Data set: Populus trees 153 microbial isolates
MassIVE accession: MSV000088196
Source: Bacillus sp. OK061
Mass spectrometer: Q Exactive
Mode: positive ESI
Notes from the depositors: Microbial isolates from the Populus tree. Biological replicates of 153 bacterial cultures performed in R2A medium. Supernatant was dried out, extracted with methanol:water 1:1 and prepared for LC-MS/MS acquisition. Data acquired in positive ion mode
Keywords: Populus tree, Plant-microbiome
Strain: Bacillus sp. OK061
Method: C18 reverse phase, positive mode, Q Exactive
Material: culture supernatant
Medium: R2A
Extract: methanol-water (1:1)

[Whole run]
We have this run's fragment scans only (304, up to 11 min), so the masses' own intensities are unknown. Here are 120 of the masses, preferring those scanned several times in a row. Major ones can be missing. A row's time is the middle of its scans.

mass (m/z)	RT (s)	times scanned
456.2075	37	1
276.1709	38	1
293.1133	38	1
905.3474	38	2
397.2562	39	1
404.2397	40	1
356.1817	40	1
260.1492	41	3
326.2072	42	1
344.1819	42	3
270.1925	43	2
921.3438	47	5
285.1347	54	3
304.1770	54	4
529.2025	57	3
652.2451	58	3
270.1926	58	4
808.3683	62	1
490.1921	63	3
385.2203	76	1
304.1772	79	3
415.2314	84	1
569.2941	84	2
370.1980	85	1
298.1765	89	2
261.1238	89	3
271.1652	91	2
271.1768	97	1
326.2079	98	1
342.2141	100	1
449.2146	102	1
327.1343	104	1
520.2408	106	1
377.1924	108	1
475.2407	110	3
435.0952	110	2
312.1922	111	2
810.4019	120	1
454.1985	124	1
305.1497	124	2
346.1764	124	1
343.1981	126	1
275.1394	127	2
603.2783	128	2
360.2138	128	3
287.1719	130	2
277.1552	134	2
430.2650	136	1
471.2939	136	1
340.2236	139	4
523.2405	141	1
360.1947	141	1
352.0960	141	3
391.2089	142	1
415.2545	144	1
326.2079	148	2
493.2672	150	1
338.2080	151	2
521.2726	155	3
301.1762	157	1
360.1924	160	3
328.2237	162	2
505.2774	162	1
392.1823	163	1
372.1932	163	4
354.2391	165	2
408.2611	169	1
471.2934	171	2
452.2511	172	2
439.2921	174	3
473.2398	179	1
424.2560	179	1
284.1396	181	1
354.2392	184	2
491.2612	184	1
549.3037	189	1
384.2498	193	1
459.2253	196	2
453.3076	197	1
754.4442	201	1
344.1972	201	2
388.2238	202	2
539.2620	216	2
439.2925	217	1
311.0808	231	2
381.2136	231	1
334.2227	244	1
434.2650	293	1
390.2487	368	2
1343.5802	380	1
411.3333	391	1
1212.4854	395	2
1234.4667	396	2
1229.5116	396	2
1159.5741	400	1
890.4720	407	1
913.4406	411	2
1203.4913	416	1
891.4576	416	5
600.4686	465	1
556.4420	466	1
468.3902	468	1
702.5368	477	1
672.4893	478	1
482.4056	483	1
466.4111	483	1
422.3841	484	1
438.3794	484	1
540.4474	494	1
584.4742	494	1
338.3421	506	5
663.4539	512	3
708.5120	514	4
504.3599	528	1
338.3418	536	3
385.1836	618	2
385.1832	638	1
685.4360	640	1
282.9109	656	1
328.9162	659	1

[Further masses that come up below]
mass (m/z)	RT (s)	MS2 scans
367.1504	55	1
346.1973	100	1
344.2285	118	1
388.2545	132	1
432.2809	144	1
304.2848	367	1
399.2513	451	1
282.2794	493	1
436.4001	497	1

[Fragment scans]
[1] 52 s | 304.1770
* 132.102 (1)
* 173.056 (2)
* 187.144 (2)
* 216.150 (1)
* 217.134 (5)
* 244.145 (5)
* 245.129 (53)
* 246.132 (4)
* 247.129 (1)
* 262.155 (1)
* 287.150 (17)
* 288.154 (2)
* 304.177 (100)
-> [M+H]+ of C15H21N5O2; a weak lead is N=C(N)NCCCC1NC(=O)C(Cc2ccccc2)NC1=O or something close to it. Confidence 0.65.
Peak formulas, by exact mass:
304.177 C15H22N5O2+ precursor
287.150 C15H19N4O2+ loss of NH3
245.129 C14H17N2O2+ loss of CH5N3
244.145 C14H18N3O+ loss of CH4N2O
217.134 C13H17N2O+ loss of C2H5N3O

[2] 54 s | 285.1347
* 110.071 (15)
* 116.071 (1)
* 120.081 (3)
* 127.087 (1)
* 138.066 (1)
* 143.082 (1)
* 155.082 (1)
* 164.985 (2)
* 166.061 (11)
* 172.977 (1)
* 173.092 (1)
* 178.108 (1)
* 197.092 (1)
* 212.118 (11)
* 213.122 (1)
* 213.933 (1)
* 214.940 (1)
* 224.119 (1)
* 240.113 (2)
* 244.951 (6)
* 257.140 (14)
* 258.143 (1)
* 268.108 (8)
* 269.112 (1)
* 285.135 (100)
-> [M+H]+ of C15H16N4O2; a weak lead is CYCLO(-HIS-PHE), O=C1NC(Cc2cnc[nH]2)C(=O)NC1Cc1ccccc1 or something close to it. Confidence 0.65.
Peak formulas, by exact mass:
285.135 C15H17N4O2+ precursor
268.108 C15H14N3O2+ loss of NH3
257.140 C14H17N4O+ loss of CO
240.113 C14H14N3O+ loss of CH3NO
212.118 C13H14N3+ loss of C2H3NO2
166.061 C7H8N3O2+ loss of C8H9N
155.082 C7H11N2O2+ loss of C8H6N2
143.082 C6H11N2O2+ loss of C9H6N2
138.066 C6H8N3O+ loss of C9H9NO
120.081 C8H10N+ loss of C7H7N3O2
116.071 C5H10NO2+ loss of C10H7N3
110.071 C5H8N3+ loss of C10H9NO2

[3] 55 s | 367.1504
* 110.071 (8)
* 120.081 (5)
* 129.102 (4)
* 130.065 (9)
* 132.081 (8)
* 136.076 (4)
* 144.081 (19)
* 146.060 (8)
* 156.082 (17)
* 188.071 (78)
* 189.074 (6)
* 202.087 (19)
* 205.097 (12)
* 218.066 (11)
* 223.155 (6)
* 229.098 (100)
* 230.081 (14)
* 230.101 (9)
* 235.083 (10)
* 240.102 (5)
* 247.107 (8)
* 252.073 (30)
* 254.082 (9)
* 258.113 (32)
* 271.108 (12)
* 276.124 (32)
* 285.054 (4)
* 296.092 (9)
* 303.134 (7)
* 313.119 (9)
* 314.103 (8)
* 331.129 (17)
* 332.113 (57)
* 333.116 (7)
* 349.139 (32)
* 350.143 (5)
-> Likely 1-beta-D-Glucopyranosyl-L-tryptophan, NC(Cc1cn(C2OC(CO)C(O)C(O)C2O)c2ccccc12)C(=O)O or a close isomer (C17H22N2O7, [M+H]+). Confidence 0.83.
Peak formulas, by exact mass:
349.139 C17H21N2O6+ loss of H2O
332.113 C17H18NO6+ loss of H2O + NH3
331.129 C17H19N2O5+ loss of 2 H2O
314.103 C17H16NO5+ loss of 2 H2O + NH3
313.119 C17H17N2O4+ loss of 3 H2O
303.134 C16H19N2O4+ loss of CH2O2 + H2O
296.092 C17H14NO4+
276.124 C15H18NO4+ loss of C2H5NO3
271.108 C15H15N2O3+
258.113 C15H16NO3+ loss of C2H7NO4
254.082 C15H12NO3+
247.107 C13H15N2O3+ loss of C4H8O4
240.102 C15H14NO2+
230.081 C13H12NO3+ loss of C4H11NO4
229.098 C13H13N2O2+ loss of C4H10O5
218.066 C8H12NO6+ loss of C9H11NO
205.097 C11H13N2O2+ loss of C6H10O5
202.087 C12H12NO2+ loss of C5H11NO5
188.071 C11H10NO2+ loss of C6H13NO5
156.082 C11H10N+
146.060 C9H8NO+
144.081 C10H10N+
136.076 C8H10NO+
132.081 C9H10N+
130.065 C9H8N+
129.102 C6H13N2O+
120.081 C8H10N+

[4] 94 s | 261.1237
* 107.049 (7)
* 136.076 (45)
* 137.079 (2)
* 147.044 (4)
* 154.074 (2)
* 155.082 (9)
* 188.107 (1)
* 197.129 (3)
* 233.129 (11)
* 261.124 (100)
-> Tentative: cyclo(tyrosyl-prolyl) (C14H16N2O3, [M+H]+), O=C1C(Cc2ccc(O)cc2)N=C(O)C2CCCN12, or a close isomer.
Peak formulas, by exact mass:
261.124 C14H17N2O3+ precursor
233.129 C13H17N2O2+ loss of CO
188.107 C12H14NO+ loss of C2H3NO2
155.082 C7H11N2O2+ loss of C7H6O
147.044 C9H7O2+ loss of C5H10N2O
136.076 C8H10NO+ loss of C6H7NO2
107.049 C7H7O+ loss of C7H10N2O2

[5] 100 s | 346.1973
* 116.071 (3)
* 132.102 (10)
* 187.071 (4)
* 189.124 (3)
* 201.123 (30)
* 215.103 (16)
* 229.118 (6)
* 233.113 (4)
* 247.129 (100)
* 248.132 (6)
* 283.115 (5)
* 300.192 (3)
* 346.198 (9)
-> [M+H]+ of C15H27N3O6; a weak lead is Ile-Asp-Val, CCC(C)C(N)C(=O)NC(CC(=O)O)C(=O)NC(C(=O)O)C(C)C or something close to it. Confidence 0.51. Class: Polypeptides.
Peak formulas, by exact mass:
346.198 C15H28N3O6+ precursor
247.129 C10H19N2O5+ loss of C5H9NO
229.118 C10H17N2O4+ loss of C5H11NO2
215.103 C9H15N2O4+ loss of C6H13NO2
201.123 C9H17N2O3+ loss of C6H11NO3
187.071 C7H11N2O4+ loss of C8H17NO2
132.102 C6H14NO2+

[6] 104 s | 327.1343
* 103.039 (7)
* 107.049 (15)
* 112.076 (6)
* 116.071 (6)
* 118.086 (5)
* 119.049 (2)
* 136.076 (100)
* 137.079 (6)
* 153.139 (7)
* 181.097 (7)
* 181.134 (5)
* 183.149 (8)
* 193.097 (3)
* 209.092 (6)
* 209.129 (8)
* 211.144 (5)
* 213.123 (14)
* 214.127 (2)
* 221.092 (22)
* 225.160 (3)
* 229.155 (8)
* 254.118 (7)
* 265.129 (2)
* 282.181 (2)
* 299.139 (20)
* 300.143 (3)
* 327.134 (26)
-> [M+H]+ of C18H18N2O4; a weak lead is O=C1NC(Cc2ccc(O)cc2)C(=O)NC1Cc1ccc(O)cc1 or something close to it. Confidence 0.67.
Peak formulas, by exact mass:
327.134 C18H19N2O4+ precursor
299.139 C17H19N2O3+ loss of CO
254.118 C16H16NO2+ loss of C2H3NO2
221.092 C11H13N2O3+ loss of C7H6O
209.092 C10H13N2O3+ loss of C8H6O
181.097 C9H13N2O2+ loss of C9H6O2
136.076 C8H10NO+ loss of C10H9NO3
118.086 C5H12NO2+
116.071 C5H10NO2+
112.076 C6H10NO+
107.049 C7H7O+
103.039 C4H7O3+

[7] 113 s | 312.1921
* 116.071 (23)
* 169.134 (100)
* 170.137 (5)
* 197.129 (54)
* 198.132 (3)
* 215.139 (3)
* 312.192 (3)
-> [M+H]+ of C15H25N3O4; a weak lead is Pro-Val-Pro, CC(C)C(NC(=O)C1CCCN1)C(=O)N1CCCC1C(=O)O or something close to it. Confidence 0.52. Class: Carboxylic acids and derivatives.
Ranked candidates for C15H25N3O4 [M+H]+:
Pro-Val-Pro, CC(C)C(NC(=O)C1CCCN1)C(=O)N1CCCC1C(=O)O: 30%
Val-pro-pro, CC(C)C(N)C(=O)N1CCCC1C(=O)N1CCCC1C(=O)O: 11%
other: 59%
Peak formulas, by exact mass:
312.192 C15H26N3O4+ precursor
197.129 C10H17N2O2+ loss of C5H9NO2
169.134 C9H17N2O+ loss of C6H9NO3
116.071 C5H10NO2+ loss of C10H16N2O2

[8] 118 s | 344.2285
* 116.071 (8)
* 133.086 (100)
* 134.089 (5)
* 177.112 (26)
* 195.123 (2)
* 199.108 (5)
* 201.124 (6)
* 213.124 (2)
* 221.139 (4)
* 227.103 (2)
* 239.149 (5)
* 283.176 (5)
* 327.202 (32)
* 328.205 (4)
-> Likely heptaethylene glycol, OCCOCCOCCOCCOCCOCCOCCO (C14H30O8, [M+NH4]+). Confidence 0.80.
Ranked candidates for C14H30O8 [M+NH4]+:
heptaethylene glycol, OCCOCCOCCOCCOCCOCCOCCO: 80%
other: 20%
Peak formulas, by exact mass:
327.202 C14H31O8+ loss of NH3
283.176 C12H27O7+ loss of C2H7NO
239.149 C10H23O6+ loss of C4H11NO2
177.112 C8H17O4+
133.086 C6H13O3+

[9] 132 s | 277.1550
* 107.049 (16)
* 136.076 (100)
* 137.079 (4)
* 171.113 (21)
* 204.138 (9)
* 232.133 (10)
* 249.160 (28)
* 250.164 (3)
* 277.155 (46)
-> [M+H]+ of C15H20N2O3. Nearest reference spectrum Cyclo(Tyr-Leu), CC(C)CC1NC(=O)C(Cc2ccc(O)cc2)NC1=O; the fit is partial, so an isomer is as likely.
Peak formulas, by exact mass:
277.155 C15H21N2O3+ precursor
249.160 C14H21N2O2+ loss of CO
232.133 C14H18NO2+ loss of CH3NO
171.113 C8H15N2O2+ loss of C7H6O
136.076 C8H10NO+ loss of C7H11NO2
107.049 C7H7O+ loss of C8H14N2O2

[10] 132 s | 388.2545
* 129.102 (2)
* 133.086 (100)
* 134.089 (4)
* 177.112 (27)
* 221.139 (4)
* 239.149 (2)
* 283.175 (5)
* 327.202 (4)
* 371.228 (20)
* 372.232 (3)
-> Octaethylene glycol, OCCOCCOCCOCCOCCOCCOCCOCCO; C16H34O9, [M+NH4]+. No standard was run. Confidence 0.92.
Ranked candidates for C16H34O9 [M+NH4]+:
Octaethylene glycol, OCCOCCOCCOCCOCCOCCOCCOCCO: 92%
other: 8%
Peak formulas, by exact mass:
371.228 C16H35O9+ loss of NH3
327.202 C14H31O8+ loss of C2H7NO
283.175 C12H27O7+ loss of C4H11NO2
177.112 C8H17O4+
133.086 C6H13O3+

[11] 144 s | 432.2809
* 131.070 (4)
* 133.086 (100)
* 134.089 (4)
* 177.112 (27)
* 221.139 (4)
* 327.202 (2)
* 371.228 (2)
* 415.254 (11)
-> Nonaethylene glycol, OCCOCCOCCOCCOCCOCCOCCOCCOCCO; C18H38O10, [M+NH4]+. No standard was run. Confidence 0.92.
Ranked candidates for C18H38O10 [M+NH4]+:
Nonaethylene glycol, OCCOCCOCCOCCOCCOCCOCCOCCOCCO: 92%
other: 8%
Peak formulas, by exact mass:
415.254 C18H39O10+ loss of NH3
221.139 C10H21O5+
177.112 C8H17O4+
133.086 C6H13O3+

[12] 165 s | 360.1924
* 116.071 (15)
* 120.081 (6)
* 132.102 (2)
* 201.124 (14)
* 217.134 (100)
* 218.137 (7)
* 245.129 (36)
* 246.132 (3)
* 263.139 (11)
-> Likely Pro-Phe-Pro, O=C(NC(Cc1ccccc1)C(=O)N1CCCC1C(=O)O)C1CCCN1 or a close isomer (C19H25N3O4, [M+H]+). Confidence 0.73.
Peak formulas, by exact mass:
263.139 C14H19N2O3+ loss of C5H7NO
245.129 C14H17N2O2+ loss of C5H9NO2
217.134 C13H17N2O+ loss of C6H9NO3
201.124 C9H17N2O3+ loss of C10H9NO
120.081 C8H10N+
116.071 C5H10NO2+

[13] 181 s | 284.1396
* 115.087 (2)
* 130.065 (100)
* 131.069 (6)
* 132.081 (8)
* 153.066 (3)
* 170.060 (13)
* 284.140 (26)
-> Level 2: cyclo(L-Trp-L-Pro) | C16H17N3O2 | [M+H]+ | O=C1NC(Cc2c[nH]c3ccccc23)C(=O)N2CCCC12.
Peak formulas, by exact mass:
284.140 C16H18N3O2+ precursor
170.060 C11H8NO+ loss of C5H10N2O
153.066 C7H9N2O2+ loss of C9H9N
132.081 C9H10N+ loss of C7H8N2O2
130.065 C9H8N+ indolylmethyl (quinolinium)
115.087 C5H11N2O+ loss of C11H7NO

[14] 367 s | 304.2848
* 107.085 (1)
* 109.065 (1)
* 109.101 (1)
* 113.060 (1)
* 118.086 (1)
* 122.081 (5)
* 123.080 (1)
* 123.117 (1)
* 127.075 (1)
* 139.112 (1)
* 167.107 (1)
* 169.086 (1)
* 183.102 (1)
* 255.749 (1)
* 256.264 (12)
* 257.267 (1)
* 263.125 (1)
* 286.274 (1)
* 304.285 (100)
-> [M+H]+ of C17H37NO3; a weak lead is N,N-bis(2-hydroxyethyl)tridecan-1-amine oxide, CCCCCCCCCCCCC[N+]([O-])(CCO)CCO or something close to it. Confidence 0.65. Class: Organonitrogen compounds.
Peak formulas, by exact mass:
304.285 C17H38NO3+ precursor
286.274 C17H36NO2+ loss of H2O
256.264 C16H34NO+ loss of CH4O2
139.112 C9H15O+
127.075 C7H11O2+
123.117 C9H15+
123.080 C8H11O+
122.081 C4H12NO3+ loss of C13H26
118.086 C5H12NO2+ loss of C12H26O
113.060 C6H9O2+
109.101 C8H13+
109.065 C7H9O+
107.085 C8H11+

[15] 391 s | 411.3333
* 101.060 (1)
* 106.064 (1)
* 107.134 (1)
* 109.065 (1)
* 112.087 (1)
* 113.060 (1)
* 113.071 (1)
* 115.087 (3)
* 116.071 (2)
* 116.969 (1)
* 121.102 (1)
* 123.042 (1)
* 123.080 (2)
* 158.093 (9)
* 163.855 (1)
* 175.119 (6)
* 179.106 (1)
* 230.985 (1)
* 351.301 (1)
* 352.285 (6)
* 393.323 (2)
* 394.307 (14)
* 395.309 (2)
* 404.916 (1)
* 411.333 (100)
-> A weak lead: FA 16:1 amide of arginine, C22H42N4O3, [M+H]+. Confidence 0.64.
Peak formulas, by exact mass:
411.333 C22H43N4O3+ precursor
394.307 C22H40N3O3+ loss of NH3
393.323 C22H41N4O2+ loss of H2O
352.285 C21H38NO3+ loss of CH5N3
351.301 C21H39N2O2+ loss of CH4N2O
179.106 C11H15O2+
175.119 C6H15N4O2+
158.093 C6H12N3O2+
123.080 C8H11O+
121.102 C9H13+
116.071 C5H10NO2+
115.087 C5H11N2O+
113.071 C5H9N2O+
113.060 C6H9O2+
112.087 C5H10N3+
109.065 C7H9O+
101.060 C5H9O2+

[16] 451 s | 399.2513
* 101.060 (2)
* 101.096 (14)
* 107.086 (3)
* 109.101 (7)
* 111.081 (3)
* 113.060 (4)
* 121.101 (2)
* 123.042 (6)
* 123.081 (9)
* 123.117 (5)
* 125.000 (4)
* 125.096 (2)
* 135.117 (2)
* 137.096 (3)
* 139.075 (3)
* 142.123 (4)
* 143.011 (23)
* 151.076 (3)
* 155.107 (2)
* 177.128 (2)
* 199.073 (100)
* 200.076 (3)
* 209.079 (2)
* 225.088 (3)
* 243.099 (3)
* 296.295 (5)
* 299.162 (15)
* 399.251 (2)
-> Tentative: Tri(butoxyethyl)phosphate (C18H39O7P, [M+H]+), CCCCOCCOP(=O)(OCCOCCCC)OCCOCCCC, or a close isomer.
Peak formulas, by exact mass:
399.251 C18H40O7P+ precursor
299.162 C12H28O6P+ loss of C6H12O
243.099 C8H20O6P+ loss of C10H20O
225.088 C8H18O5P+ loss of C10H22O2
199.073 C6H16O5P+
143.011 C2H8O5P+
125.000 C2H6O4P+

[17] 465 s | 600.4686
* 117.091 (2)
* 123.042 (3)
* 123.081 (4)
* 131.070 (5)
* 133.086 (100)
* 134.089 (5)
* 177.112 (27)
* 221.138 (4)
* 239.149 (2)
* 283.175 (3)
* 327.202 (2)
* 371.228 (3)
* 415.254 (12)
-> Likely Polidocanol, CCCCCCCCCCCCOCCOCCOCCOCCOCCOCCOCCOCCOCCO or a close isomer (C30H62O10, [M+NH4]+). Confidence 0.76.
Peak formulas, by exact mass:
415.254 C18H39O10+ loss of C12H27N
177.112 C8H17O4+
133.086 C6H13O3+
131.070 C6H11O3+

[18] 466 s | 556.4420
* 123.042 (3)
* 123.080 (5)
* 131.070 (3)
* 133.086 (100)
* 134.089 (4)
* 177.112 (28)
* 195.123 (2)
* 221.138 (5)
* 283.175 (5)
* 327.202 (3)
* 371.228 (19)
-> [M+NH4]+ of C28H58O9; a weak lead is Octaethylene glycol monododecyl ether, CCCCCCCCCCCCOCCOCCOCCOCCOCCOCCOCCOCCO or something close to it. Confidence 0.68. Class: Organooxygen compounds.
Peak formulas, by exact mass:
371.228 C16H35O9+ loss of C12H27N
283.175 C12H27O7+
221.138 C10H21O5+
177.112 C8H17O4+
133.086 C6H13O3+
123.080 C8H11O+

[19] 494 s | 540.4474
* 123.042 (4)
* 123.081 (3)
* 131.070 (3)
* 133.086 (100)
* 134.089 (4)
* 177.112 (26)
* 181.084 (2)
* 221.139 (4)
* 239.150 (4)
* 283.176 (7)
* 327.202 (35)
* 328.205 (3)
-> [M+NH4]+ of C28H58O8; a weak lead is CCCCCCCCCCCCCCOCCOCCOCCOCCOCCOCCOCCO or something close to it. Confidence 0.51.
Peak formulas, by exact mass:
327.202 C14H31O8+
283.176 C12H27O7+
239.150 C10H23O6+

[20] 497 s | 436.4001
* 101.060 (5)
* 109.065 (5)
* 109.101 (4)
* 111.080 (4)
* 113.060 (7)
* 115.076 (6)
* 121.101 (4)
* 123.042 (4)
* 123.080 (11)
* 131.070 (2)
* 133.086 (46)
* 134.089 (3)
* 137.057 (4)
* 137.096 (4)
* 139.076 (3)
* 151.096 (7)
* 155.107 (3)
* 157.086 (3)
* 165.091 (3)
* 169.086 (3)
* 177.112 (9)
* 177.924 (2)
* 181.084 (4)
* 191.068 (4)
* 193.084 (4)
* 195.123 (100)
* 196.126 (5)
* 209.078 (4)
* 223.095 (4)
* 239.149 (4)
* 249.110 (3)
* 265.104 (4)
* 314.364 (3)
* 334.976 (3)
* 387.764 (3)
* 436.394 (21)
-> [M+NH4]+ of C24H50O5; a weak lead is 2-[2-[2-(2-hexadecoxyethoxy)ethoxy]ethoxy]ethanol, CCCCCCCCCCCCCCCCOCCOCCOCCOCCO or something close to it. Confidence 0.67.
Peak formulas, by exact mass:
195.123 C8H19O5+
151.096 C6H15O4+
137.096 C9H13O+
123.080 C8H11O+
115.076 C6H11O2+
113.060 C6H9O2+
111.080 C7H11O+
109.065 C7H9O+
101.060 C5H9O2+

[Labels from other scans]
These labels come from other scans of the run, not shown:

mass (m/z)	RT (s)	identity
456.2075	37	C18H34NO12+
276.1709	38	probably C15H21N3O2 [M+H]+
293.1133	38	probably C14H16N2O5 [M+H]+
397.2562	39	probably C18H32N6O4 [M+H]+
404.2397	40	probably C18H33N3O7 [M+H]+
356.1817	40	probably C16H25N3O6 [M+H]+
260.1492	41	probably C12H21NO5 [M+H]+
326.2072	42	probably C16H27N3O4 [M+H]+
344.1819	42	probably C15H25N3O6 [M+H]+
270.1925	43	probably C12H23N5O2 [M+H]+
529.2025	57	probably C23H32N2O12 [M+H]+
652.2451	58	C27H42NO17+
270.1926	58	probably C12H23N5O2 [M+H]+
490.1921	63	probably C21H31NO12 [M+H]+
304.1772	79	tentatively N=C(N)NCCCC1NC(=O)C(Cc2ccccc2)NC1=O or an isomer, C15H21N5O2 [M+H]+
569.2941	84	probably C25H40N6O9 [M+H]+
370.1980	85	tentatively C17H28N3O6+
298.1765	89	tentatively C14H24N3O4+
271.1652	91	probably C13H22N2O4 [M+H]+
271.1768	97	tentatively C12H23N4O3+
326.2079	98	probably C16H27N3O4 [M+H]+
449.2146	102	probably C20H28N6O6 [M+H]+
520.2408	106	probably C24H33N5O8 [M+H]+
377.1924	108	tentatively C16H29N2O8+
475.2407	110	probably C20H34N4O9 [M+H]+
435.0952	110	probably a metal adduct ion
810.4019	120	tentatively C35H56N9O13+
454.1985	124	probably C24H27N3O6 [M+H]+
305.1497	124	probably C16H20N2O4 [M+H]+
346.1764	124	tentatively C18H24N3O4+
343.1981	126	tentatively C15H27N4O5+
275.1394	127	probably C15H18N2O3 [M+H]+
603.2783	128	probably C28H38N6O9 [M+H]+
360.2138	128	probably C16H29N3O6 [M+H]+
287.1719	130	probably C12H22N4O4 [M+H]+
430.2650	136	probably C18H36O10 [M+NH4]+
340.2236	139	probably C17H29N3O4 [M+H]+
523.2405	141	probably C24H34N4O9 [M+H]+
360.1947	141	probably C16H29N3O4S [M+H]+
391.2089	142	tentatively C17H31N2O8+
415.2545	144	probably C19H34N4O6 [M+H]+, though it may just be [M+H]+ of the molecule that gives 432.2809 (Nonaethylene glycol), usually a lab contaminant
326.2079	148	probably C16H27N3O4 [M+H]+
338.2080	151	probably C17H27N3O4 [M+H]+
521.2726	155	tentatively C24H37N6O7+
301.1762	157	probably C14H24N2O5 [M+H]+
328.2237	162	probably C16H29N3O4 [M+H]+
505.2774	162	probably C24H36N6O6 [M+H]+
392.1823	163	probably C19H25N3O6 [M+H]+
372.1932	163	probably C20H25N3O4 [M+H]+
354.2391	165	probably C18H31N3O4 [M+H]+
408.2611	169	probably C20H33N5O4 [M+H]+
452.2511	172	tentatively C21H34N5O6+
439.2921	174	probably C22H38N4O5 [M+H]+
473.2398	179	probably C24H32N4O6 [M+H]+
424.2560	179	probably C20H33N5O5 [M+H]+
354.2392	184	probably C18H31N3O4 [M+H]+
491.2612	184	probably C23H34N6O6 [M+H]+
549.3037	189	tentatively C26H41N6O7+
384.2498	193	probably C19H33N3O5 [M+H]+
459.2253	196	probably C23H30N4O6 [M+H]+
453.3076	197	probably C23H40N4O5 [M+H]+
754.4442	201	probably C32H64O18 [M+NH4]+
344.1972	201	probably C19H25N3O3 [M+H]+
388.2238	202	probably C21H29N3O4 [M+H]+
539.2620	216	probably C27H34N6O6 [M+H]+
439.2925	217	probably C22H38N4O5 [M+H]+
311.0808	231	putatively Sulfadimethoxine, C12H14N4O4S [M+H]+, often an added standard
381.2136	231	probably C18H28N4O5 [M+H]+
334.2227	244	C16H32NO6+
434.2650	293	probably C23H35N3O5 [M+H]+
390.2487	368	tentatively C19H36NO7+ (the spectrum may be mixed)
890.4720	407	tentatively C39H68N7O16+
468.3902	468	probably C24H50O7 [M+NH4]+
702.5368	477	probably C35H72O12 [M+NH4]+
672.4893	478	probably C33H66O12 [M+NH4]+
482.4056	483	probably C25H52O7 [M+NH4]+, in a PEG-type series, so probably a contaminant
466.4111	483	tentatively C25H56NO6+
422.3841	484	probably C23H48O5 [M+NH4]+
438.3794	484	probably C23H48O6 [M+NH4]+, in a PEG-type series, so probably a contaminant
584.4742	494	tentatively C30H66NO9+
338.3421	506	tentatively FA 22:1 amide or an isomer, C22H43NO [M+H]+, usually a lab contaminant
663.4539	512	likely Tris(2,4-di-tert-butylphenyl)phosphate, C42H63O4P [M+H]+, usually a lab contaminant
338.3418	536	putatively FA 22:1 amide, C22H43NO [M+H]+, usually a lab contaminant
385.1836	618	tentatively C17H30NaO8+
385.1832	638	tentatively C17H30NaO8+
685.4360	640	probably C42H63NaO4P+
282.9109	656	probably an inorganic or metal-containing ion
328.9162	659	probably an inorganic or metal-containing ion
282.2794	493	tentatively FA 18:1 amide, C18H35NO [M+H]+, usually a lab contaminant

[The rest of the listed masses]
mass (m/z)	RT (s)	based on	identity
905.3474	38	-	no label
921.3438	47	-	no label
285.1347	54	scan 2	tentatively CYCLO(-HIS-PHE) or an isomer, C15H16N4O2 [M+H]+
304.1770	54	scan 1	tentatively N=C(N)NCCCC1NC(=O)C(Cc2ccccc2)NC1=O or an isomer, C15H21N5O2 [M+H]+
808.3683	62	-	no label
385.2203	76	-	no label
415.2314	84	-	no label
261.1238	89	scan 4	tentatively cyclo(tyrosyl-prolyl) or an isomer, C14H16N2O3 [M+H]+
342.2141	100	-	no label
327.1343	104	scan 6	tentatively O=C1NC(Cc2ccc(O)cc2)C(=O)NC1Cc1ccc(O)cc1 or an isomer, C18H18N2O4 [M+H]+
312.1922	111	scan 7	tentatively Pro-Val-Pro or an isomer, C15H25N3O4 [M+H]+
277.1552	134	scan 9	tentatively Cyclo(Tyr-Leu) or an isomer, C15H20N2O3 [M+H]+
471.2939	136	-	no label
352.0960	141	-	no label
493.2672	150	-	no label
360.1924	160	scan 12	likely Pro-Phe-Pro or an isomer, C19H25N3O4 [M+H]+
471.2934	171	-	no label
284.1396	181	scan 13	putatively cyclo(L-Trp-L-Pro), C16H17N3O2 [M+H]+
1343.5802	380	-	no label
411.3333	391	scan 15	tentatively FA 16:1 amide of arginine, C22H42N4O3 [M+H]+
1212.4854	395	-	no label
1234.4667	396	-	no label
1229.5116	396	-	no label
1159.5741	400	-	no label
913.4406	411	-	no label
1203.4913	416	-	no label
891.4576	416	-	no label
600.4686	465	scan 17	likely Polidocanol or an isomer, C30H62O10 [M+NH4]+, usually a lab contaminant
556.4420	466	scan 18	tentatively Octaethylene glycol monododecyl ether or an isomer, C28H58O9 [M+NH4]+, usually a lab contaminant
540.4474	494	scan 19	tentatively CCCCCCCCCCCCCCOCCOCCOCCOCCOCCOCCOCCO or an isomer, C28H58O8 [M+NH4]+, usually a lab contaminant
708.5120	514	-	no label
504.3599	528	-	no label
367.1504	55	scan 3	likely 1-beta-D-Glucopyranosyl-L-tryptophan or an isomer, C17H22N2O7 [M+H]+
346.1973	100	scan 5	tentatively Ile-Asp-Val or an isomer, C15H27N3O6 [M+H]+
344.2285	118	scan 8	likely heptaethylene glycol, C14H30O8 [M+NH4]+, usually a lab contaminant
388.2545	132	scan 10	Octaethylene glycol, C16H34O9 [M+NH4]+, usually a lab contaminant
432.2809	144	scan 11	Nonaethylene glycol, C18H38O10 [M+NH4]+, usually a lab contaminant
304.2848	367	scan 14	tentatively N,N-bis(2-hydroxyethyl)tridecan-1-amine oxide or an isomer, C17H37NO3 [M+H]+, usually a lab contaminant
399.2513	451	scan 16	tentatively Tri(butoxyethyl)phosphate or an isomer, C18H39O7P [M+H]+, usually a lab contaminant
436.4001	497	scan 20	tentatively 2-[2-[2-(2-hexadecoxyethoxy)ethoxy]ethoxy]ethanol or an isomer, C24H50O5 [M+NH4]+, usually a lab contaminant

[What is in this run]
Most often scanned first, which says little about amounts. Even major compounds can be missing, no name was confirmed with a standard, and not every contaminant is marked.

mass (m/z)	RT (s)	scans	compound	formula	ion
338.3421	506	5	tentatively FA 22:1 amide or an isomer, usually a lab contaminant	C22H43NO	[M+H]+
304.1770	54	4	tentatively N=C(N)NCCCC1NC(=O)C(Cc2ccccc2)NC1=O or an isomer	C15H21N5O2	[M+H]+
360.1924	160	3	likely Pro-Phe-Pro or an isomer	C19H25N3O4	[M+H]+
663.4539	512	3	likely Tris(2,4-di-tert-butylphenyl)phosphate, usually a lab contaminant	C42H63O4P	[M+H]+
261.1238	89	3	tentatively cyclo(tyrosyl-prolyl) or an isomer	C14H16N2O3	[M+H]+
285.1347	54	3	tentatively CYCLO(-HIS-PHE) or an isomer	C15H16N4O2	[M+H]+
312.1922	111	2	tentatively Pro-Val-Pro or an isomer	C15H25N3O4	[M+H]+
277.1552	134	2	tentatively Cyclo(Tyr-Leu) or an isomer	C15H20N2O3	[M+H]+
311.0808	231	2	putatively Sulfadimethoxine, often an added standard	C12H14N4O4S	[M+H]+
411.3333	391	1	tentatively FA 16:1 amide of arginine	C22H42N4O3	[M+H]+
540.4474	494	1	tentatively CCCCCCCCCCCCCCOCCOCCOCCOCCOCCOCCOCCO or an isomer, usually a lab contaminant	C28H58O8	[M+NH4]+
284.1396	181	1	putatively cyclo(L-Trp-L-Pro)	C16H17N3O2	[M+H]+
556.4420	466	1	tentatively Octaethylene glycol monododecyl ether or an isomer, usually a lab contaminant	C28H58O9	[M+NH4]+
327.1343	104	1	tentatively O=C1NC(Cc2ccc(O)cc2)C(=O)NC1Cc1ccc(O)cc1 or an isomer	C18H18N2O4	[M+H]+
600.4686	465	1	likely Polidocanol or an isomer, usually a lab contaminant	C30H62O10	[M+NH4]+
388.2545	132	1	Octaethylene glycol, usually a lab contaminant	C16H34O9	[M+NH4]+
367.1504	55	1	likely 1-beta-D-Glucopyranosyl-L-tryptophan or an isomer	C17H22N2O7	[M+H]+
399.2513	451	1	tentatively Tri(butoxyethyl)phosphate or an isomer, usually a lab contaminant	C18H39O7P	[M+H]+
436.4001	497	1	tentatively 2-[2-[2-(2-hexadecoxyethoxy)ethoxy]ethoxy]ethanol or an isomer, usually a lab contaminant	C24H50O5	[M+NH4]+
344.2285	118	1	likely heptaethylene glycol, usually a lab contaminant	C14H30O8	[M+NH4]+
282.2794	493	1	tentatively FA 18:1 amide, usually a lab contaminant	C18H35NO	[M+H]+
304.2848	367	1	tentatively N,N-bis(2-hydroxyethyl)tridecan-1-amine oxide or an isomer, usually a lab contaminant	C17H37NO3	[M+H]+
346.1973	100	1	tentatively Ile-Asp-Val or an isomer	C15H27N3O6	[M+H]+
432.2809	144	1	Nonaethylene glycol, usually a lab contaminant	C18H38O10	[M+NH4]+